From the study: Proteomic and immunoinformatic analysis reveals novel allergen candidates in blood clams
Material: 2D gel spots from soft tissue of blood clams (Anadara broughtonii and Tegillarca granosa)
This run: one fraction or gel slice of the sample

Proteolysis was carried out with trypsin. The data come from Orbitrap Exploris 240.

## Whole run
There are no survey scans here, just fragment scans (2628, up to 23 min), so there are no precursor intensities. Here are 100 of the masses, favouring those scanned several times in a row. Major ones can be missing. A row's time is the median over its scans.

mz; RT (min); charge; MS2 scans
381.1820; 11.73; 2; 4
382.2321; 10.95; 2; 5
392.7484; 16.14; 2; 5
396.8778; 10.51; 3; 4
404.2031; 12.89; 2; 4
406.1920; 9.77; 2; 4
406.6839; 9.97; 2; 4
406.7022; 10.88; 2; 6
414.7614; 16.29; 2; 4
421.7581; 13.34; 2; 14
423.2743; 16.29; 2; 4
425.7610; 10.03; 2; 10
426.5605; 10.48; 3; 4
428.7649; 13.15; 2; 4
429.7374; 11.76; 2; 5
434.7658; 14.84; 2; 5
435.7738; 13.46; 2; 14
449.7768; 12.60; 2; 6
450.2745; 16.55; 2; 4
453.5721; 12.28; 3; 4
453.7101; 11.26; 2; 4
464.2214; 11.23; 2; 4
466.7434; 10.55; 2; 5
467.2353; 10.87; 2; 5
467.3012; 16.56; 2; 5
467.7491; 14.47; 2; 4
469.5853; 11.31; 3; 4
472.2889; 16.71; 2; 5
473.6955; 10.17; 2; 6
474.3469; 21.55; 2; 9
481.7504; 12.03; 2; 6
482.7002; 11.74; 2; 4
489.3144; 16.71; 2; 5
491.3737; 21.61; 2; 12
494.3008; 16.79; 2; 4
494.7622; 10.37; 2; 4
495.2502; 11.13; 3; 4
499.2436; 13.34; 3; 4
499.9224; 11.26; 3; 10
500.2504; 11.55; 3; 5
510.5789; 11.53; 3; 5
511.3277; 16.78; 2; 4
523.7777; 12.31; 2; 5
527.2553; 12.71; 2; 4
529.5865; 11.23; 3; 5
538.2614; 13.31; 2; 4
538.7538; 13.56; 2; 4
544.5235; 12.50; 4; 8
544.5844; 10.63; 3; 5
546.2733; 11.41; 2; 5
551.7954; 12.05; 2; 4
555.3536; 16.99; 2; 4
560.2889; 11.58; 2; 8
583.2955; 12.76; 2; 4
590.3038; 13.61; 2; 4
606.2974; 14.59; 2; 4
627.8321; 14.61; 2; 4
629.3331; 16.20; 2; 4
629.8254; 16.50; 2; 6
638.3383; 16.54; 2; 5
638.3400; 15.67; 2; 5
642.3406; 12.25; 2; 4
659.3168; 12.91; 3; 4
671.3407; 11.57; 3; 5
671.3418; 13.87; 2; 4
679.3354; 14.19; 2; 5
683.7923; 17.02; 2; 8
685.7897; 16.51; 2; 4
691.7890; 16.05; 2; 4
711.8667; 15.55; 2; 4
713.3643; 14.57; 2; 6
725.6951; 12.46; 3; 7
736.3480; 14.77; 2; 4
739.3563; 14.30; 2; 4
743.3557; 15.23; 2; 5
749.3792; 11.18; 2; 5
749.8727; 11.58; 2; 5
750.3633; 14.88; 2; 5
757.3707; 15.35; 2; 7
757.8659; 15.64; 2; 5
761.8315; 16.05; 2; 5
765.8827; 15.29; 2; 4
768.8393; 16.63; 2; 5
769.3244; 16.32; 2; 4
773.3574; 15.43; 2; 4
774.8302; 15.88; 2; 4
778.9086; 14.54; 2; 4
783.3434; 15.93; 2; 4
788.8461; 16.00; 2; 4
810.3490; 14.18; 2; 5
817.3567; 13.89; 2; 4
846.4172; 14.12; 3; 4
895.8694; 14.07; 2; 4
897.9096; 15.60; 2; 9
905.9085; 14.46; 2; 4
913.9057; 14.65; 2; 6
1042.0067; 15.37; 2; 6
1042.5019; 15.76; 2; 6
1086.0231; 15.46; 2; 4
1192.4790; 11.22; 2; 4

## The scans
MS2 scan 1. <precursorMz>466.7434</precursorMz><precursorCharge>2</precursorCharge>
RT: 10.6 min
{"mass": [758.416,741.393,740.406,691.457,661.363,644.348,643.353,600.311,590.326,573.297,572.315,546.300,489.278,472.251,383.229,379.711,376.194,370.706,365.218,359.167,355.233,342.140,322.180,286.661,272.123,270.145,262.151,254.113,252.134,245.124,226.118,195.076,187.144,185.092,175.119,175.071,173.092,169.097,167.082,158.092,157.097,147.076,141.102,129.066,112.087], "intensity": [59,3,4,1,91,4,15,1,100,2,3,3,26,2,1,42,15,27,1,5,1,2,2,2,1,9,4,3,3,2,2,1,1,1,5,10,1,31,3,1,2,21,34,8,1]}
Ranked matches:
  SSPATLNSR [near certain]
Ion assignments: 175.12 = y1 +R | 262.15 = y2 +S | 376.19 = y3 +N | 489.28 = y4 +L | 590.33 = y5 +T | 661.36 = y6 +A | 758.42 = y7 +P | 379.71 = y7^2 | 175.07 = b2 +SS | 272.12 = b3 +P | 158.09 = y1-NH3 | 245.12 = y2-NH3 | 359.17 = y3-NH3 | 472.25 = y4-NH3 | 572.32 = y5-H2O | 573.30 = y5-NH3 | 286.66 = y5-H2O^2 | 643.35 = y6-H2O | 322.18 = y6-H2O^2 | 740.41 = y7-H2O | 741.39 = y7-NH3 | 370.71 = y7-H2O^2 | 254.11 = b3-H2O | 147.08 = a2 | 141.10 = PA-CO internal | 157.10 = SP-CO internal | 167.08 = SP-H2O internal | 169.10 = PA internal | 173.09 = AT internal | 185.09 = SP internal | 252.13 = PAT-H2O internal | 270.15 = PAT internal | 383.23 = PATL internal | 112.09 = imm(R-NH3)

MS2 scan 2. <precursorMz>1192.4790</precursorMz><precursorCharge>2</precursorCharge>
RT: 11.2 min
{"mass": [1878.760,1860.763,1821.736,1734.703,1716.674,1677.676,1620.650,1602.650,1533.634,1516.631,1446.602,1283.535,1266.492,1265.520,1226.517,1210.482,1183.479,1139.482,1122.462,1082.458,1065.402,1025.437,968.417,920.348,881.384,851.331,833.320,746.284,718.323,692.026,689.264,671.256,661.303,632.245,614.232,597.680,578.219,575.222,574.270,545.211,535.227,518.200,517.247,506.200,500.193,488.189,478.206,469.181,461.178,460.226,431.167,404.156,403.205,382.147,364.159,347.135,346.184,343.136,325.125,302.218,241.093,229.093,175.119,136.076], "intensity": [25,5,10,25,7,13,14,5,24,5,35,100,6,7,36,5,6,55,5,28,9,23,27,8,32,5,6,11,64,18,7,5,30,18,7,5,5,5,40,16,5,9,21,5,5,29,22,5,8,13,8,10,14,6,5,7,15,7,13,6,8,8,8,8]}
Ranked matches:
  GGGGGGYGSGGSSYGSGGGSYGSGGGGGGGR [near certain]
Ion assignments: 175.12 = y1 +R | 346.18 = y4 +GGG | 403.21 = y5 +G | 460.23 = y6 +G | 517.25 = y7 +G | 574.27 = y8 +G | 661.30 = y9 +S | 718.32 = y10 +G | 881.38 = y11 +Y | 968.42 = y12 +S | 1025.44 = y13 +G | 1082.46 = y14 +G | 1139.48 = y15 +G | 1226.52 = y16 +S | 1283.54 = y17 +G | 1446.60 = y18 +Y | 1533.63 = y19 +S | 1620.65 = y20 +S | 1677.68 = y21 +G | 1734.70 = y22 +G | 1821.74 = y23 +S | 1878.76 = y24 +G | 229.09 = b4 | 343.14 = b6 +GG | 506.20 = b7 +Y | 851.33 = b12 | 1122.46 = y15-NH3 | 1265.52 = y17-H2O | 1602.65 = y20-H2O | 1860.76 = y24-H2O | 325.13 = b6-H2O | 488.19 = b7-H2O | 545.21 = b8-H2O | 632.25 = b9-H2O | 689.26 = b10-H2O | 746.28 = b11-H2O | 833.32 = b12-H2O | 920.35 = b13-H2O | 478.21 = a7 | 1183.48 = precursor-H2O^2 | 136.08 = imm(Y)

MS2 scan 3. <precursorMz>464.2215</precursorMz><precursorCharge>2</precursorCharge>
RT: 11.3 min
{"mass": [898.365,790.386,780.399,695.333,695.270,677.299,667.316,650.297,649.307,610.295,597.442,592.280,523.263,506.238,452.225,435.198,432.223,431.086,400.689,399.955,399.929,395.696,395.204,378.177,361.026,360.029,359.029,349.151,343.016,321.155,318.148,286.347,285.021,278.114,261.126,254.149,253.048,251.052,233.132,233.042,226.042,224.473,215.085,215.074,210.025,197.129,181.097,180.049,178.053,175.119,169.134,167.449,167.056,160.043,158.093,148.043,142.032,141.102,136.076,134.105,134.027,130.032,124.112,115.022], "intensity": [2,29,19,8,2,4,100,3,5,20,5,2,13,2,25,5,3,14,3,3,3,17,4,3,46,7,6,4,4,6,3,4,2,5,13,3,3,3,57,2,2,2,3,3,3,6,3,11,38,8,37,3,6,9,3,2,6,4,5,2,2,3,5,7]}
Ranked matches:
  M[Oxidation]ISQNYR [very likely]
Ion assignments: 175.12 = y1 +R | 452.23 = y3 +NY | 667.32 = y5 +SQ | 780.40 = y6 +I | 261.13 = b2 +M[Oxidation]I | 158.09 = y1-NH3 | 321.16 = y2-NH3 | 435.20 = y3-NH3 | 649.31 = y5-H2O | 650.30 = y5-NH3 | 197.13 = b2-CH4SO | 233.13 = a2 | 432.22 = precursor-CH4SO^2 | 136.08 = imm(Y)

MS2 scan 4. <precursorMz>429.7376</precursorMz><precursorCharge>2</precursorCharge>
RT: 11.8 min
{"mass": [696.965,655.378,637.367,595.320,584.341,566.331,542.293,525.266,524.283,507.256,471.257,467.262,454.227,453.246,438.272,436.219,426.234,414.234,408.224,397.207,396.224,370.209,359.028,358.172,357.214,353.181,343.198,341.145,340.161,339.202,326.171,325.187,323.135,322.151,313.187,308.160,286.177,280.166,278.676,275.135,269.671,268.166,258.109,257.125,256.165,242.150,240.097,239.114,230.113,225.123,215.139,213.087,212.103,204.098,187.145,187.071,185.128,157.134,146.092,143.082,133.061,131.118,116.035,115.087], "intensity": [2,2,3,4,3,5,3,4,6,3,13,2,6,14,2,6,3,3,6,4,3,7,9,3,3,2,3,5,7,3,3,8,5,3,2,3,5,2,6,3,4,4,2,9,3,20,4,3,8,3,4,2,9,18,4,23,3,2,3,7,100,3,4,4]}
Ranked matches:
  IQQTIAAN [near certain]
Ion assignments: 133.06 = y1 +N | 204.10 = y2 +A | 275.14 = y3 +A | 242.15 = b2 +IQ | 370.21 = b3 +Q | 471.26 = b4 +T | 584.34 = b5 +I | 655.38 = b6 +A | 116.04 = y1-NH3 | 187.07 = y2-NH3 | 257.13 = y3-H2O | 258.11 = y3-NH3 | 225.12 = b2-NH3 | 353.18 = b3-NH3 | 453.25 = b4-H2O | 454.23 = b4-NH3 | 566.33 = b5-H2O | 637.37 = b6-H2O | 115.09 = AA-CO internal | 143.08 = AA internal | 157.13 = IA-CO internal | 185.13 = IA internal | 187.15 = TI-CO internal | 212.10 = QT-H2O internal | 215.14 = TI internal | 230.11 = QT internal | 256.17 = IAA internal | 268.17 = TIA-H2O internal | 286.18 = TIA internal | 325.19 = QTI-H2O internal | 340.16 = QQT-H2O internal | 343.20 = QTI internal | 357.21 = TIAA internal | 358.17 = QQT internal | 414.23 = QTIA internal

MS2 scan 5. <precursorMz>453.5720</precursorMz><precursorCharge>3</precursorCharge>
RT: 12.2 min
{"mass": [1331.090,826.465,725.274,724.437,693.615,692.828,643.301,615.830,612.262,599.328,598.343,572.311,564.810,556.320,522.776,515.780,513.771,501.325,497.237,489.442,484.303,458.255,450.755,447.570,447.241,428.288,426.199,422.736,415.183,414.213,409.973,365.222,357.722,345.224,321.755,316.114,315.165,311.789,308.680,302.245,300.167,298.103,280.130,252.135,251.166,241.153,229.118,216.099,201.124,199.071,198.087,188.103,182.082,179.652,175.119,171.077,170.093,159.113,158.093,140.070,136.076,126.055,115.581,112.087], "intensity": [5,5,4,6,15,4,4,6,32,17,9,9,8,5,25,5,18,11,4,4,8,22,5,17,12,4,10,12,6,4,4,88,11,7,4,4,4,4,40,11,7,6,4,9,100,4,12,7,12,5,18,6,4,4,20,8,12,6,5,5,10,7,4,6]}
Ranked matches:
  QSVEADIN[Deamidated]GLRR [near certain]
Ion assignments: 175.12 = y1 +R | 501.33 = y4 +GLR | 251.17 = y4^2 | 308.68 = y5^2 +N[Deamidated] | 365.22 = y6^2 +I | 422.74 = y7^2 +D | 458.26 = y8^2 +A | 522.78 = y9^2 +E | 572.31 = y10^2 +V | 615.83 = y11^2 +S | 216.10 = b2 +QS | 315.17 = b3 +V | 158.09 = y1-NH3 | 484.30 = y4-NH3 | 599.33 = y5-NH3 | 300.17 = y5-NH3^2 | 513.77 = y9-H2O^2 | 198.09 = b2-H2O | 199.07 = b2-NH3 | 426.20 = b4-H2O | 497.24 = b5-H2O | 612.26 = b6-H2O | 188.10 = a2 | 447.57 = precursor-H2O^3 | 201.12 = VE-CO internal | 229.12 = VE internal | 298.10 = EAD-H2O internal | 316.11 = EAD internal | 415.18 = VEAD internal | 112.09 = imm(R-NH3)

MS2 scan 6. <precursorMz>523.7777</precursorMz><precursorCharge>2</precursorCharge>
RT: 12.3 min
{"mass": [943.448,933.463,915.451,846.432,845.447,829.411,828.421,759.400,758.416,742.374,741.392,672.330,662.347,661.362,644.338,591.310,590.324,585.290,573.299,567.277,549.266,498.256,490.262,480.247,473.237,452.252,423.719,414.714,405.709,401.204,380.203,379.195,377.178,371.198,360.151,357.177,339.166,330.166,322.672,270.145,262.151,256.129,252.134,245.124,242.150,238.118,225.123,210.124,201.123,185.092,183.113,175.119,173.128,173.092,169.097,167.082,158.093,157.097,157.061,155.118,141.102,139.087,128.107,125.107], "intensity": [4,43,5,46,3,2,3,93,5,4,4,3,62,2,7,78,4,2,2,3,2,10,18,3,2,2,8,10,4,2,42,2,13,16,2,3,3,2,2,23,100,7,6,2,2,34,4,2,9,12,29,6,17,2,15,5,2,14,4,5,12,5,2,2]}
Compared with scan 1, this peptide measures about 114.07 Da heavier. The peaks in common include that scan's y1 and y2. Shifted by that mass: scan 1's y3 to 490.26 (y4 here).
Ranked matches:
  LSSPATLN[Deamidated]SR [near certain]
Ion assignments: 175.12 = y1 +R | 262.15 = y2 +S | 377.18 = y3 +N[Deamidated] | 490.26 = y4 +L | 591.31 = y5 +T | 662.35 = y6 +A | 759.40 = y7 +P | 380.20 = y7^2 | 846.43 = y8 +S | 423.72 = y8^2 | 933.46 = y9 +S | 201.12 = b2 +LS | 158.09 = y1-NH3 | 245.12 = y2-NH3 | 360.15 = y3-NH3 | 473.24 = y4-NH3 | 573.30 = y5-H2O | 644.34 = y6-H2O | 322.67 = y6-H2O^2 | 741.39 = y7-H2O | 742.37 = y7-NH3 | 371.20 = y7-H2O^2 | 828.42 = y8-H2O | 829.41 = y8-NH3 | 414.71 = y8-H2O^2 | 915.45 = y9-H2O | 183.11 = b2-H2O | 270.15 = b3-H2O | 173.13 = a2 | 141.10 = PA-CO internal | 157.10 = SP-CO internal | 167.08 = SP-H2O internal | 169.10 = PA internal | 173.09 = AT internal | 185.09 = SP internal | 238.12 = SPA-H2O internal | 256.13 = SPA internal | 330.17 = TLN[Deamidated] internal | 357.18 = SPAT internal | 401.20 = ATLN[Deamidated] internal | 498.26 = PATLN[Deamidated] internal | 585.29 = PATLN[Deamidated]S internal

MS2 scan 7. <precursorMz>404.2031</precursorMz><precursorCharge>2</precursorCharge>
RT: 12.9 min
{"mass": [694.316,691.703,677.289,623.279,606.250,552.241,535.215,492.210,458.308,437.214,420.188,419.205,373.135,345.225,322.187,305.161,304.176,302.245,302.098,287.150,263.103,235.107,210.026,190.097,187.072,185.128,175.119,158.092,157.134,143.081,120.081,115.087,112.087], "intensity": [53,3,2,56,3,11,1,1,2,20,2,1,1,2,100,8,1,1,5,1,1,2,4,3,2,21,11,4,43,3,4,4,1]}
Ranked matches:
  LAADDFR [near certain]
Ion assignments: 175.12 = y1 +R | 322.19 = y2 +F | 437.21 = y3 +D | 552.24 = y4 +D | 623.28 = y5 +A | 694.32 = y6 +A | 185.13 = b2 +LA | 158.09 = y1-NH3 | 304.18 = y2-H2O | 305.16 = y2-NH3 | 419.21 = y3-H2O | 420.19 = y3-NH3 | 535.22 = y4-NH3 | 606.25 = y5-NH3 | 677.29 = y6-NH3 | 157.13 = a2 | 115.09 = AA-CO internal | 143.08 = AA internal | 187.07 = AD internal | 235.11 = DF-CO internal | 263.10 = DF internal | 302.10 = ADD internal | 373.14 = AADD internal | 112.09 = imm(R-NH3) | 120.08 = imm(F)

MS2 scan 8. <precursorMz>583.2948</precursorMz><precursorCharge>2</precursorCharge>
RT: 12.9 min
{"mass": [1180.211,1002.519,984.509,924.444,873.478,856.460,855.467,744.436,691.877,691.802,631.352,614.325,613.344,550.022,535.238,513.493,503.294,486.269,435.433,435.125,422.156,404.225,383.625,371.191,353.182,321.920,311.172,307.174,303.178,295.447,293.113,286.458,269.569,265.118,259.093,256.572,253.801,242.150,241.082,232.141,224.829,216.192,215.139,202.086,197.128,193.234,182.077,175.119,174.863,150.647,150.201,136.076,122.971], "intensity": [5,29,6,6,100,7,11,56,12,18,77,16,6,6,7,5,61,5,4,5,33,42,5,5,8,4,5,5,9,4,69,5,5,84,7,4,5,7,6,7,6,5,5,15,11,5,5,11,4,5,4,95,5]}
Ranked matches:
  YEELQVTAGR [near certain]
Ion assignments: 175.12 = y1 +R | 232.14 = y2 +G | 303.18 = y3 +A | 404.23 = y4 +T | 503.29 = y5 +V | 631.35 = y6 +Q | 744.44 = y7 +L | 873.48 = y8 +E | 1002.52 = y9 +E | 293.11 = b2 +YE | 422.16 = b3 +E | 535.24 = b4 +L | 486.27 = y5-NH3 | 613.34 = y6-H2O | 614.33 = y6-NH3 | 307.17 = y6-H2O^2 | 855.47 = y8-H2O | 856.46 = y8-NH3 | 984.51 = y9-H2O | 265.12 = a2 | 241.08 = EE-H2O internal | 242.15 = LQ internal | 259.09 = EE internal | 353.18 = ELQ-H2O internal | 371.19 = ELQ internal | 136.08 = imm(Y)

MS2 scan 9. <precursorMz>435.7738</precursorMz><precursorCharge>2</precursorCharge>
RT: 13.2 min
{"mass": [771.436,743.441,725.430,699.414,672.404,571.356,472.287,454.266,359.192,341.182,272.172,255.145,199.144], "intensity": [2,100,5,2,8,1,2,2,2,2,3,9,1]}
Ranked matches:
  [Dimethyl]-VATVSLPR [very likely]
Ion assignments: 272.17 = y2 +PR | 472.29 = y4 +SL | 571.36 = y5 +V | 672.40 = y6 +T | 743.44 = y7 +A | 199.14 = b2 +[Dimethyl]-VA | 255.15 = y2-NH3 | 725.43 = y7-H2O | 359.19 = ATVS internal

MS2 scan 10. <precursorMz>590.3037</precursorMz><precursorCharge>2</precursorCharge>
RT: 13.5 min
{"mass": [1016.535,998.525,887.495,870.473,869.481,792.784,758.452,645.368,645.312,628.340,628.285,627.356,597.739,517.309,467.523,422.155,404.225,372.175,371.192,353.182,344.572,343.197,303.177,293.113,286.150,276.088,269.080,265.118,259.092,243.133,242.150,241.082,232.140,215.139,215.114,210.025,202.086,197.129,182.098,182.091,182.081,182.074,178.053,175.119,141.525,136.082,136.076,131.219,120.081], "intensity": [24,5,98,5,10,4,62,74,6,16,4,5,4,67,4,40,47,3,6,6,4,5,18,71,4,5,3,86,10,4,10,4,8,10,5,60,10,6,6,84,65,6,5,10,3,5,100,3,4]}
Ranked matches:
  YEELQITAGR [near certain]
Ion assignments: 175.12 = y1 +R | 232.14 = y2 +G | 303.18 = y3 +A | 404.23 = y4 +T | 517.31 = y5 +I | 645.37 = y6 +Q | 758.45 = y7 +L | 887.50 = y8 +E | 1016.54 = y9 +E | 293.11 = b2 +YE | 422.16 = b3 +E | 215.11 = y2-NH3 | 286.15 = y3-NH3 | 627.36 = y6-H2O | 628.34 = y6-NH3 | 869.48 = y8-H2O | 870.47 = y8-NH3 | 998.53 = y9-H2O | 265.12 = a2 | 197.13 = IT-H2O internal | 215.14 = IT internal | 241.08 = EE-H2O internal | 242.15 = LQ internal | 243.13 = EL internal | 259.09 = EE internal | 343.20 = QIT internal | 353.18 = ELQ-H2O internal | 371.19 = ELQ internal | 372.18 = EEL internal | 136.08 = imm(Y)

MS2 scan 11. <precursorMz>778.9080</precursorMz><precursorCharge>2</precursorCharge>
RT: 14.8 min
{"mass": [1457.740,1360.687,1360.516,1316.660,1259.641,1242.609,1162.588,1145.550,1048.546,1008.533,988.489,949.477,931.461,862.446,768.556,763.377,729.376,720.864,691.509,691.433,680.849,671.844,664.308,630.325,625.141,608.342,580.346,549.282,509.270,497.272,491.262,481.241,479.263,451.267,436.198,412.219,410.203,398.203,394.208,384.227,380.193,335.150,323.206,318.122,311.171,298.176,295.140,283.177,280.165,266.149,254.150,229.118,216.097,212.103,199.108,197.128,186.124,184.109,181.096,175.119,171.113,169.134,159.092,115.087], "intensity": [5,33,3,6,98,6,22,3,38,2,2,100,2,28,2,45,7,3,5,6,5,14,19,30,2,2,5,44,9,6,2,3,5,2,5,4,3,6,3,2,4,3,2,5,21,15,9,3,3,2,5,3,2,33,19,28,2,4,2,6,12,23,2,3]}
Ranked matches:
  VPTPNVSVVDLTC[Carbamidomethyl]R [near certain]
Ion assignments: 175.12 = y1 +R | 335.15 = y2 +C[Carbamidomethyl] | 436.20 = y3 +T | 549.28 = y4 +L | 664.31 = y5 +D | 763.38 = y6 +V | 862.45 = y7 +V | 949.48 = y8 +S | 1048.55 = y9 +V | 1162.59 = y10 +N | 1259.64 = y11 +P | 630.33 = y11^2 | 1360.69 = y12 +T | 680.85 = y12^2 | 1457.74 = y13 +P | 729.38 = y13^2 | 197.13 = b2 +VP | 298.18 = b3 +T | 509.27 = b5 +PN | 608.34 = b6 +V | 1008.53 = b10 | 318.12 = y2-NH3 | 931.46 = y8-H2O | 1242.61 = y11-NH3 | 671.84 = y12-H2O^2 | 720.86 = y13-NH3^2 | 280.17 = b3-H2O | 491.26 = b5-H2O | 169.13 = a2 | 580.35 = a6 | 171.11 = PT-CO internal | 181.10 = PT-H2O internal | 184.11 = PN-CO internal | 199.11 = PT internal | 212.10 = PN internal | 229.12 = DL internal | 311.17 = PNV internal | 398.20 = PNVS internal | 410.20 = PTPN internal | 412.22 = TPNV internal | 497.27 = PNVSV internal

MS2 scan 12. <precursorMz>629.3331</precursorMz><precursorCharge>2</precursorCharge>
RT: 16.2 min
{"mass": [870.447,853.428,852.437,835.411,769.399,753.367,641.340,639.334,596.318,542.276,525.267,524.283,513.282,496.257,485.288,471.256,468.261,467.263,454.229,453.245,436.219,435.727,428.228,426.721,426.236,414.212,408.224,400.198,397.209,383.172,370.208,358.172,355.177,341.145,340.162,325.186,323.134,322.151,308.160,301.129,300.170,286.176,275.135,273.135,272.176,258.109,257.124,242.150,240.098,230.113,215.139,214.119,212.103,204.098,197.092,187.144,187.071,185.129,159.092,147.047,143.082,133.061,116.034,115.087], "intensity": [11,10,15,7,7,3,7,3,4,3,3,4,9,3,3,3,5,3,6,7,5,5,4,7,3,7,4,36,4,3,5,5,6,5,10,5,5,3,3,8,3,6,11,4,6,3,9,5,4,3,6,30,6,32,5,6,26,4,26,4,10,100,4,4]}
Relative to scan 4, the neutral mass is about 399.19 Da heavier. Shared peaks include that scan's y1, y2 and y3. Shifted by that mass: that scan's b2 to 641.34 (b5 here), b3 to 769.40 (b6 here), b4 to 870.45 (b7 here).
Ranked matches:
  VNWIQQTIAAN [near certain]
Ion assignments: 133.06 = y1 +N | 204.10 = y2 +A | 275.14 = y3 +A | 214.12 = b2 +VN | 400.20 = b3 +W | 513.28 = b4 +I | 641.34 = b5 +Q | 769.40 = b6 +Q | 870.45 = b7 +T | 116.03 = y1-NH3 | 187.07 = y2-NH3 | 257.12 = y3-H2O | 258.11 = y3-NH3 | 370.21 = y4-H2O | 471.26 = y5-H2O | 197.09 = b2-NH3 | 383.17 = b3-NH3 | 496.26 = b4-NH3 | 852.44 = b7-H2O | 853.43 = b7-NH3 | 485.29 = a4 | 115.09 = AA-CO internal | 143.08 = AA internal | 185.13 = IA internal | 187.14 = TI-CO internal | 212.10 = QT-H2O internal | 215.14 = TI internal | 230.11 = QT internal | 242.15 = IQ internal | 272.18 = WI-CO internal | 273.14 = NW-CO internal | 286.18 = TIA internal | 300.17 = WI internal | 301.13 = NW internal | 340.16 = QQT-H2O internal | 358.17 = QQT internal | 414.21 = NWI internal | 428.23 = WIQ internal | 542.28 = NWIQ internal | 159.09 = imm(W)

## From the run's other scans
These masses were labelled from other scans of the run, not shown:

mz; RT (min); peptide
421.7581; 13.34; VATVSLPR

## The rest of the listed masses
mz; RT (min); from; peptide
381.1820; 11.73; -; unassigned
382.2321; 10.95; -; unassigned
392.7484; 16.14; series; likely an ethoxylated polymer, in a series with steps of C2H4O
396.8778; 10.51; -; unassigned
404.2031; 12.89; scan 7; LAADDFR
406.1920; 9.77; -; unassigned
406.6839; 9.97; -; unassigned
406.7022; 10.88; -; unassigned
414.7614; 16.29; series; likely an ethoxylated polymer, in a series with steps of C2H4O
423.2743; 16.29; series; likely an ethoxylated polymer, in a series with steps of C2H4O
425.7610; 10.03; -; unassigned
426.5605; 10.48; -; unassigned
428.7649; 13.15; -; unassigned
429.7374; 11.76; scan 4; IQQTIAAN
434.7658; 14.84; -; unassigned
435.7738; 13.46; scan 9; [Dimethyl]-VATVSLPR
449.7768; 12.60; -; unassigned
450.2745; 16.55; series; likely an ethoxylated polymer, in a series with steps of C2H4O
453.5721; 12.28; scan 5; QSVEADIN[Deamidated]GLRR
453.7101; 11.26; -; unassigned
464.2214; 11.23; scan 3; M[Oxidation]ISQNYR
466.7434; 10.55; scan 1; SSPATLNSR
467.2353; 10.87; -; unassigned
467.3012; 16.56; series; likely an ethoxylated polymer, in a series with steps of C2H4O
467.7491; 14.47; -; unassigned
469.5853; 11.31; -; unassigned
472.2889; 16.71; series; likely an ethoxylated polymer, in a series with steps of C2H4O
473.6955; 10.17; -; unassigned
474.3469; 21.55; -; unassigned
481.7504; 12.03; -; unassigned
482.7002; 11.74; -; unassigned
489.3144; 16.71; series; likely an ethoxylated polymer, in a series with steps of C2H4O
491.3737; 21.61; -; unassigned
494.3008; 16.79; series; likely an ethoxylated polymer, in a series with steps of C2H4O
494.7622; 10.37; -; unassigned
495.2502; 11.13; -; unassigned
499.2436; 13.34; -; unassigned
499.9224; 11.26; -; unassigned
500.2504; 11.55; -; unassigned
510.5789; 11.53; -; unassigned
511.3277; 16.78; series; likely an ethoxylated polymer, in a series with steps of C2H4O
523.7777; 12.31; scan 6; LSSPATLN[Deamidated]SR
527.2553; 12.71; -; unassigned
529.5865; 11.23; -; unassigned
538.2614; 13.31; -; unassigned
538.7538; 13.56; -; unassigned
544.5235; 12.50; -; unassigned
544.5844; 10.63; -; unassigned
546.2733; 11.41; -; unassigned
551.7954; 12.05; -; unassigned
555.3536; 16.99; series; likely an ethoxylated polymer, in a series with steps of C2H4O
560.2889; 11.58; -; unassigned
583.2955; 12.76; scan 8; YEELQVTAGR
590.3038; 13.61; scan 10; YEELQITAGR
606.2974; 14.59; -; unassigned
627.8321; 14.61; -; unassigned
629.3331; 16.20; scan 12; VNWIQQTIAAN
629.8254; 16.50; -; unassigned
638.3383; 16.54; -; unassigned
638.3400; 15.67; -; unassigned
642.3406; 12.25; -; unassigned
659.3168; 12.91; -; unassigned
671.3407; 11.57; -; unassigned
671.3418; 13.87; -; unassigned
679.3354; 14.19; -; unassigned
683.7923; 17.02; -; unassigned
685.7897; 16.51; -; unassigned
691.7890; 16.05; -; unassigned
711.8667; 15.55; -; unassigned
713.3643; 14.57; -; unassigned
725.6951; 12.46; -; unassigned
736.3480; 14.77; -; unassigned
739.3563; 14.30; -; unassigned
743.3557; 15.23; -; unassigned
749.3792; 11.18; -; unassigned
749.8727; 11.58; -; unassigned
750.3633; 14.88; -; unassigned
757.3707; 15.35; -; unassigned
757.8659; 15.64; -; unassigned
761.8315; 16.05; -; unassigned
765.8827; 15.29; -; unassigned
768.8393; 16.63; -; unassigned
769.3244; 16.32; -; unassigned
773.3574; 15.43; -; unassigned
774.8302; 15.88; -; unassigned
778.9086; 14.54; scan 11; VPTPNVSVVDLTC[Carbamidomethyl]R
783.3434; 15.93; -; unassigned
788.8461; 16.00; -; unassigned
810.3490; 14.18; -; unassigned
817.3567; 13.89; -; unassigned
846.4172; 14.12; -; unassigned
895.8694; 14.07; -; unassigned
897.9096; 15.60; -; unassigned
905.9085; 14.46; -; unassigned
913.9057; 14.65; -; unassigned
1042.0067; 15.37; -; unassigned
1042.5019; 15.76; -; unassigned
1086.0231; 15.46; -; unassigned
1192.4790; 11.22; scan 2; GGGGGGYGSGGSSYGSGGGSYGSGGGGGGGR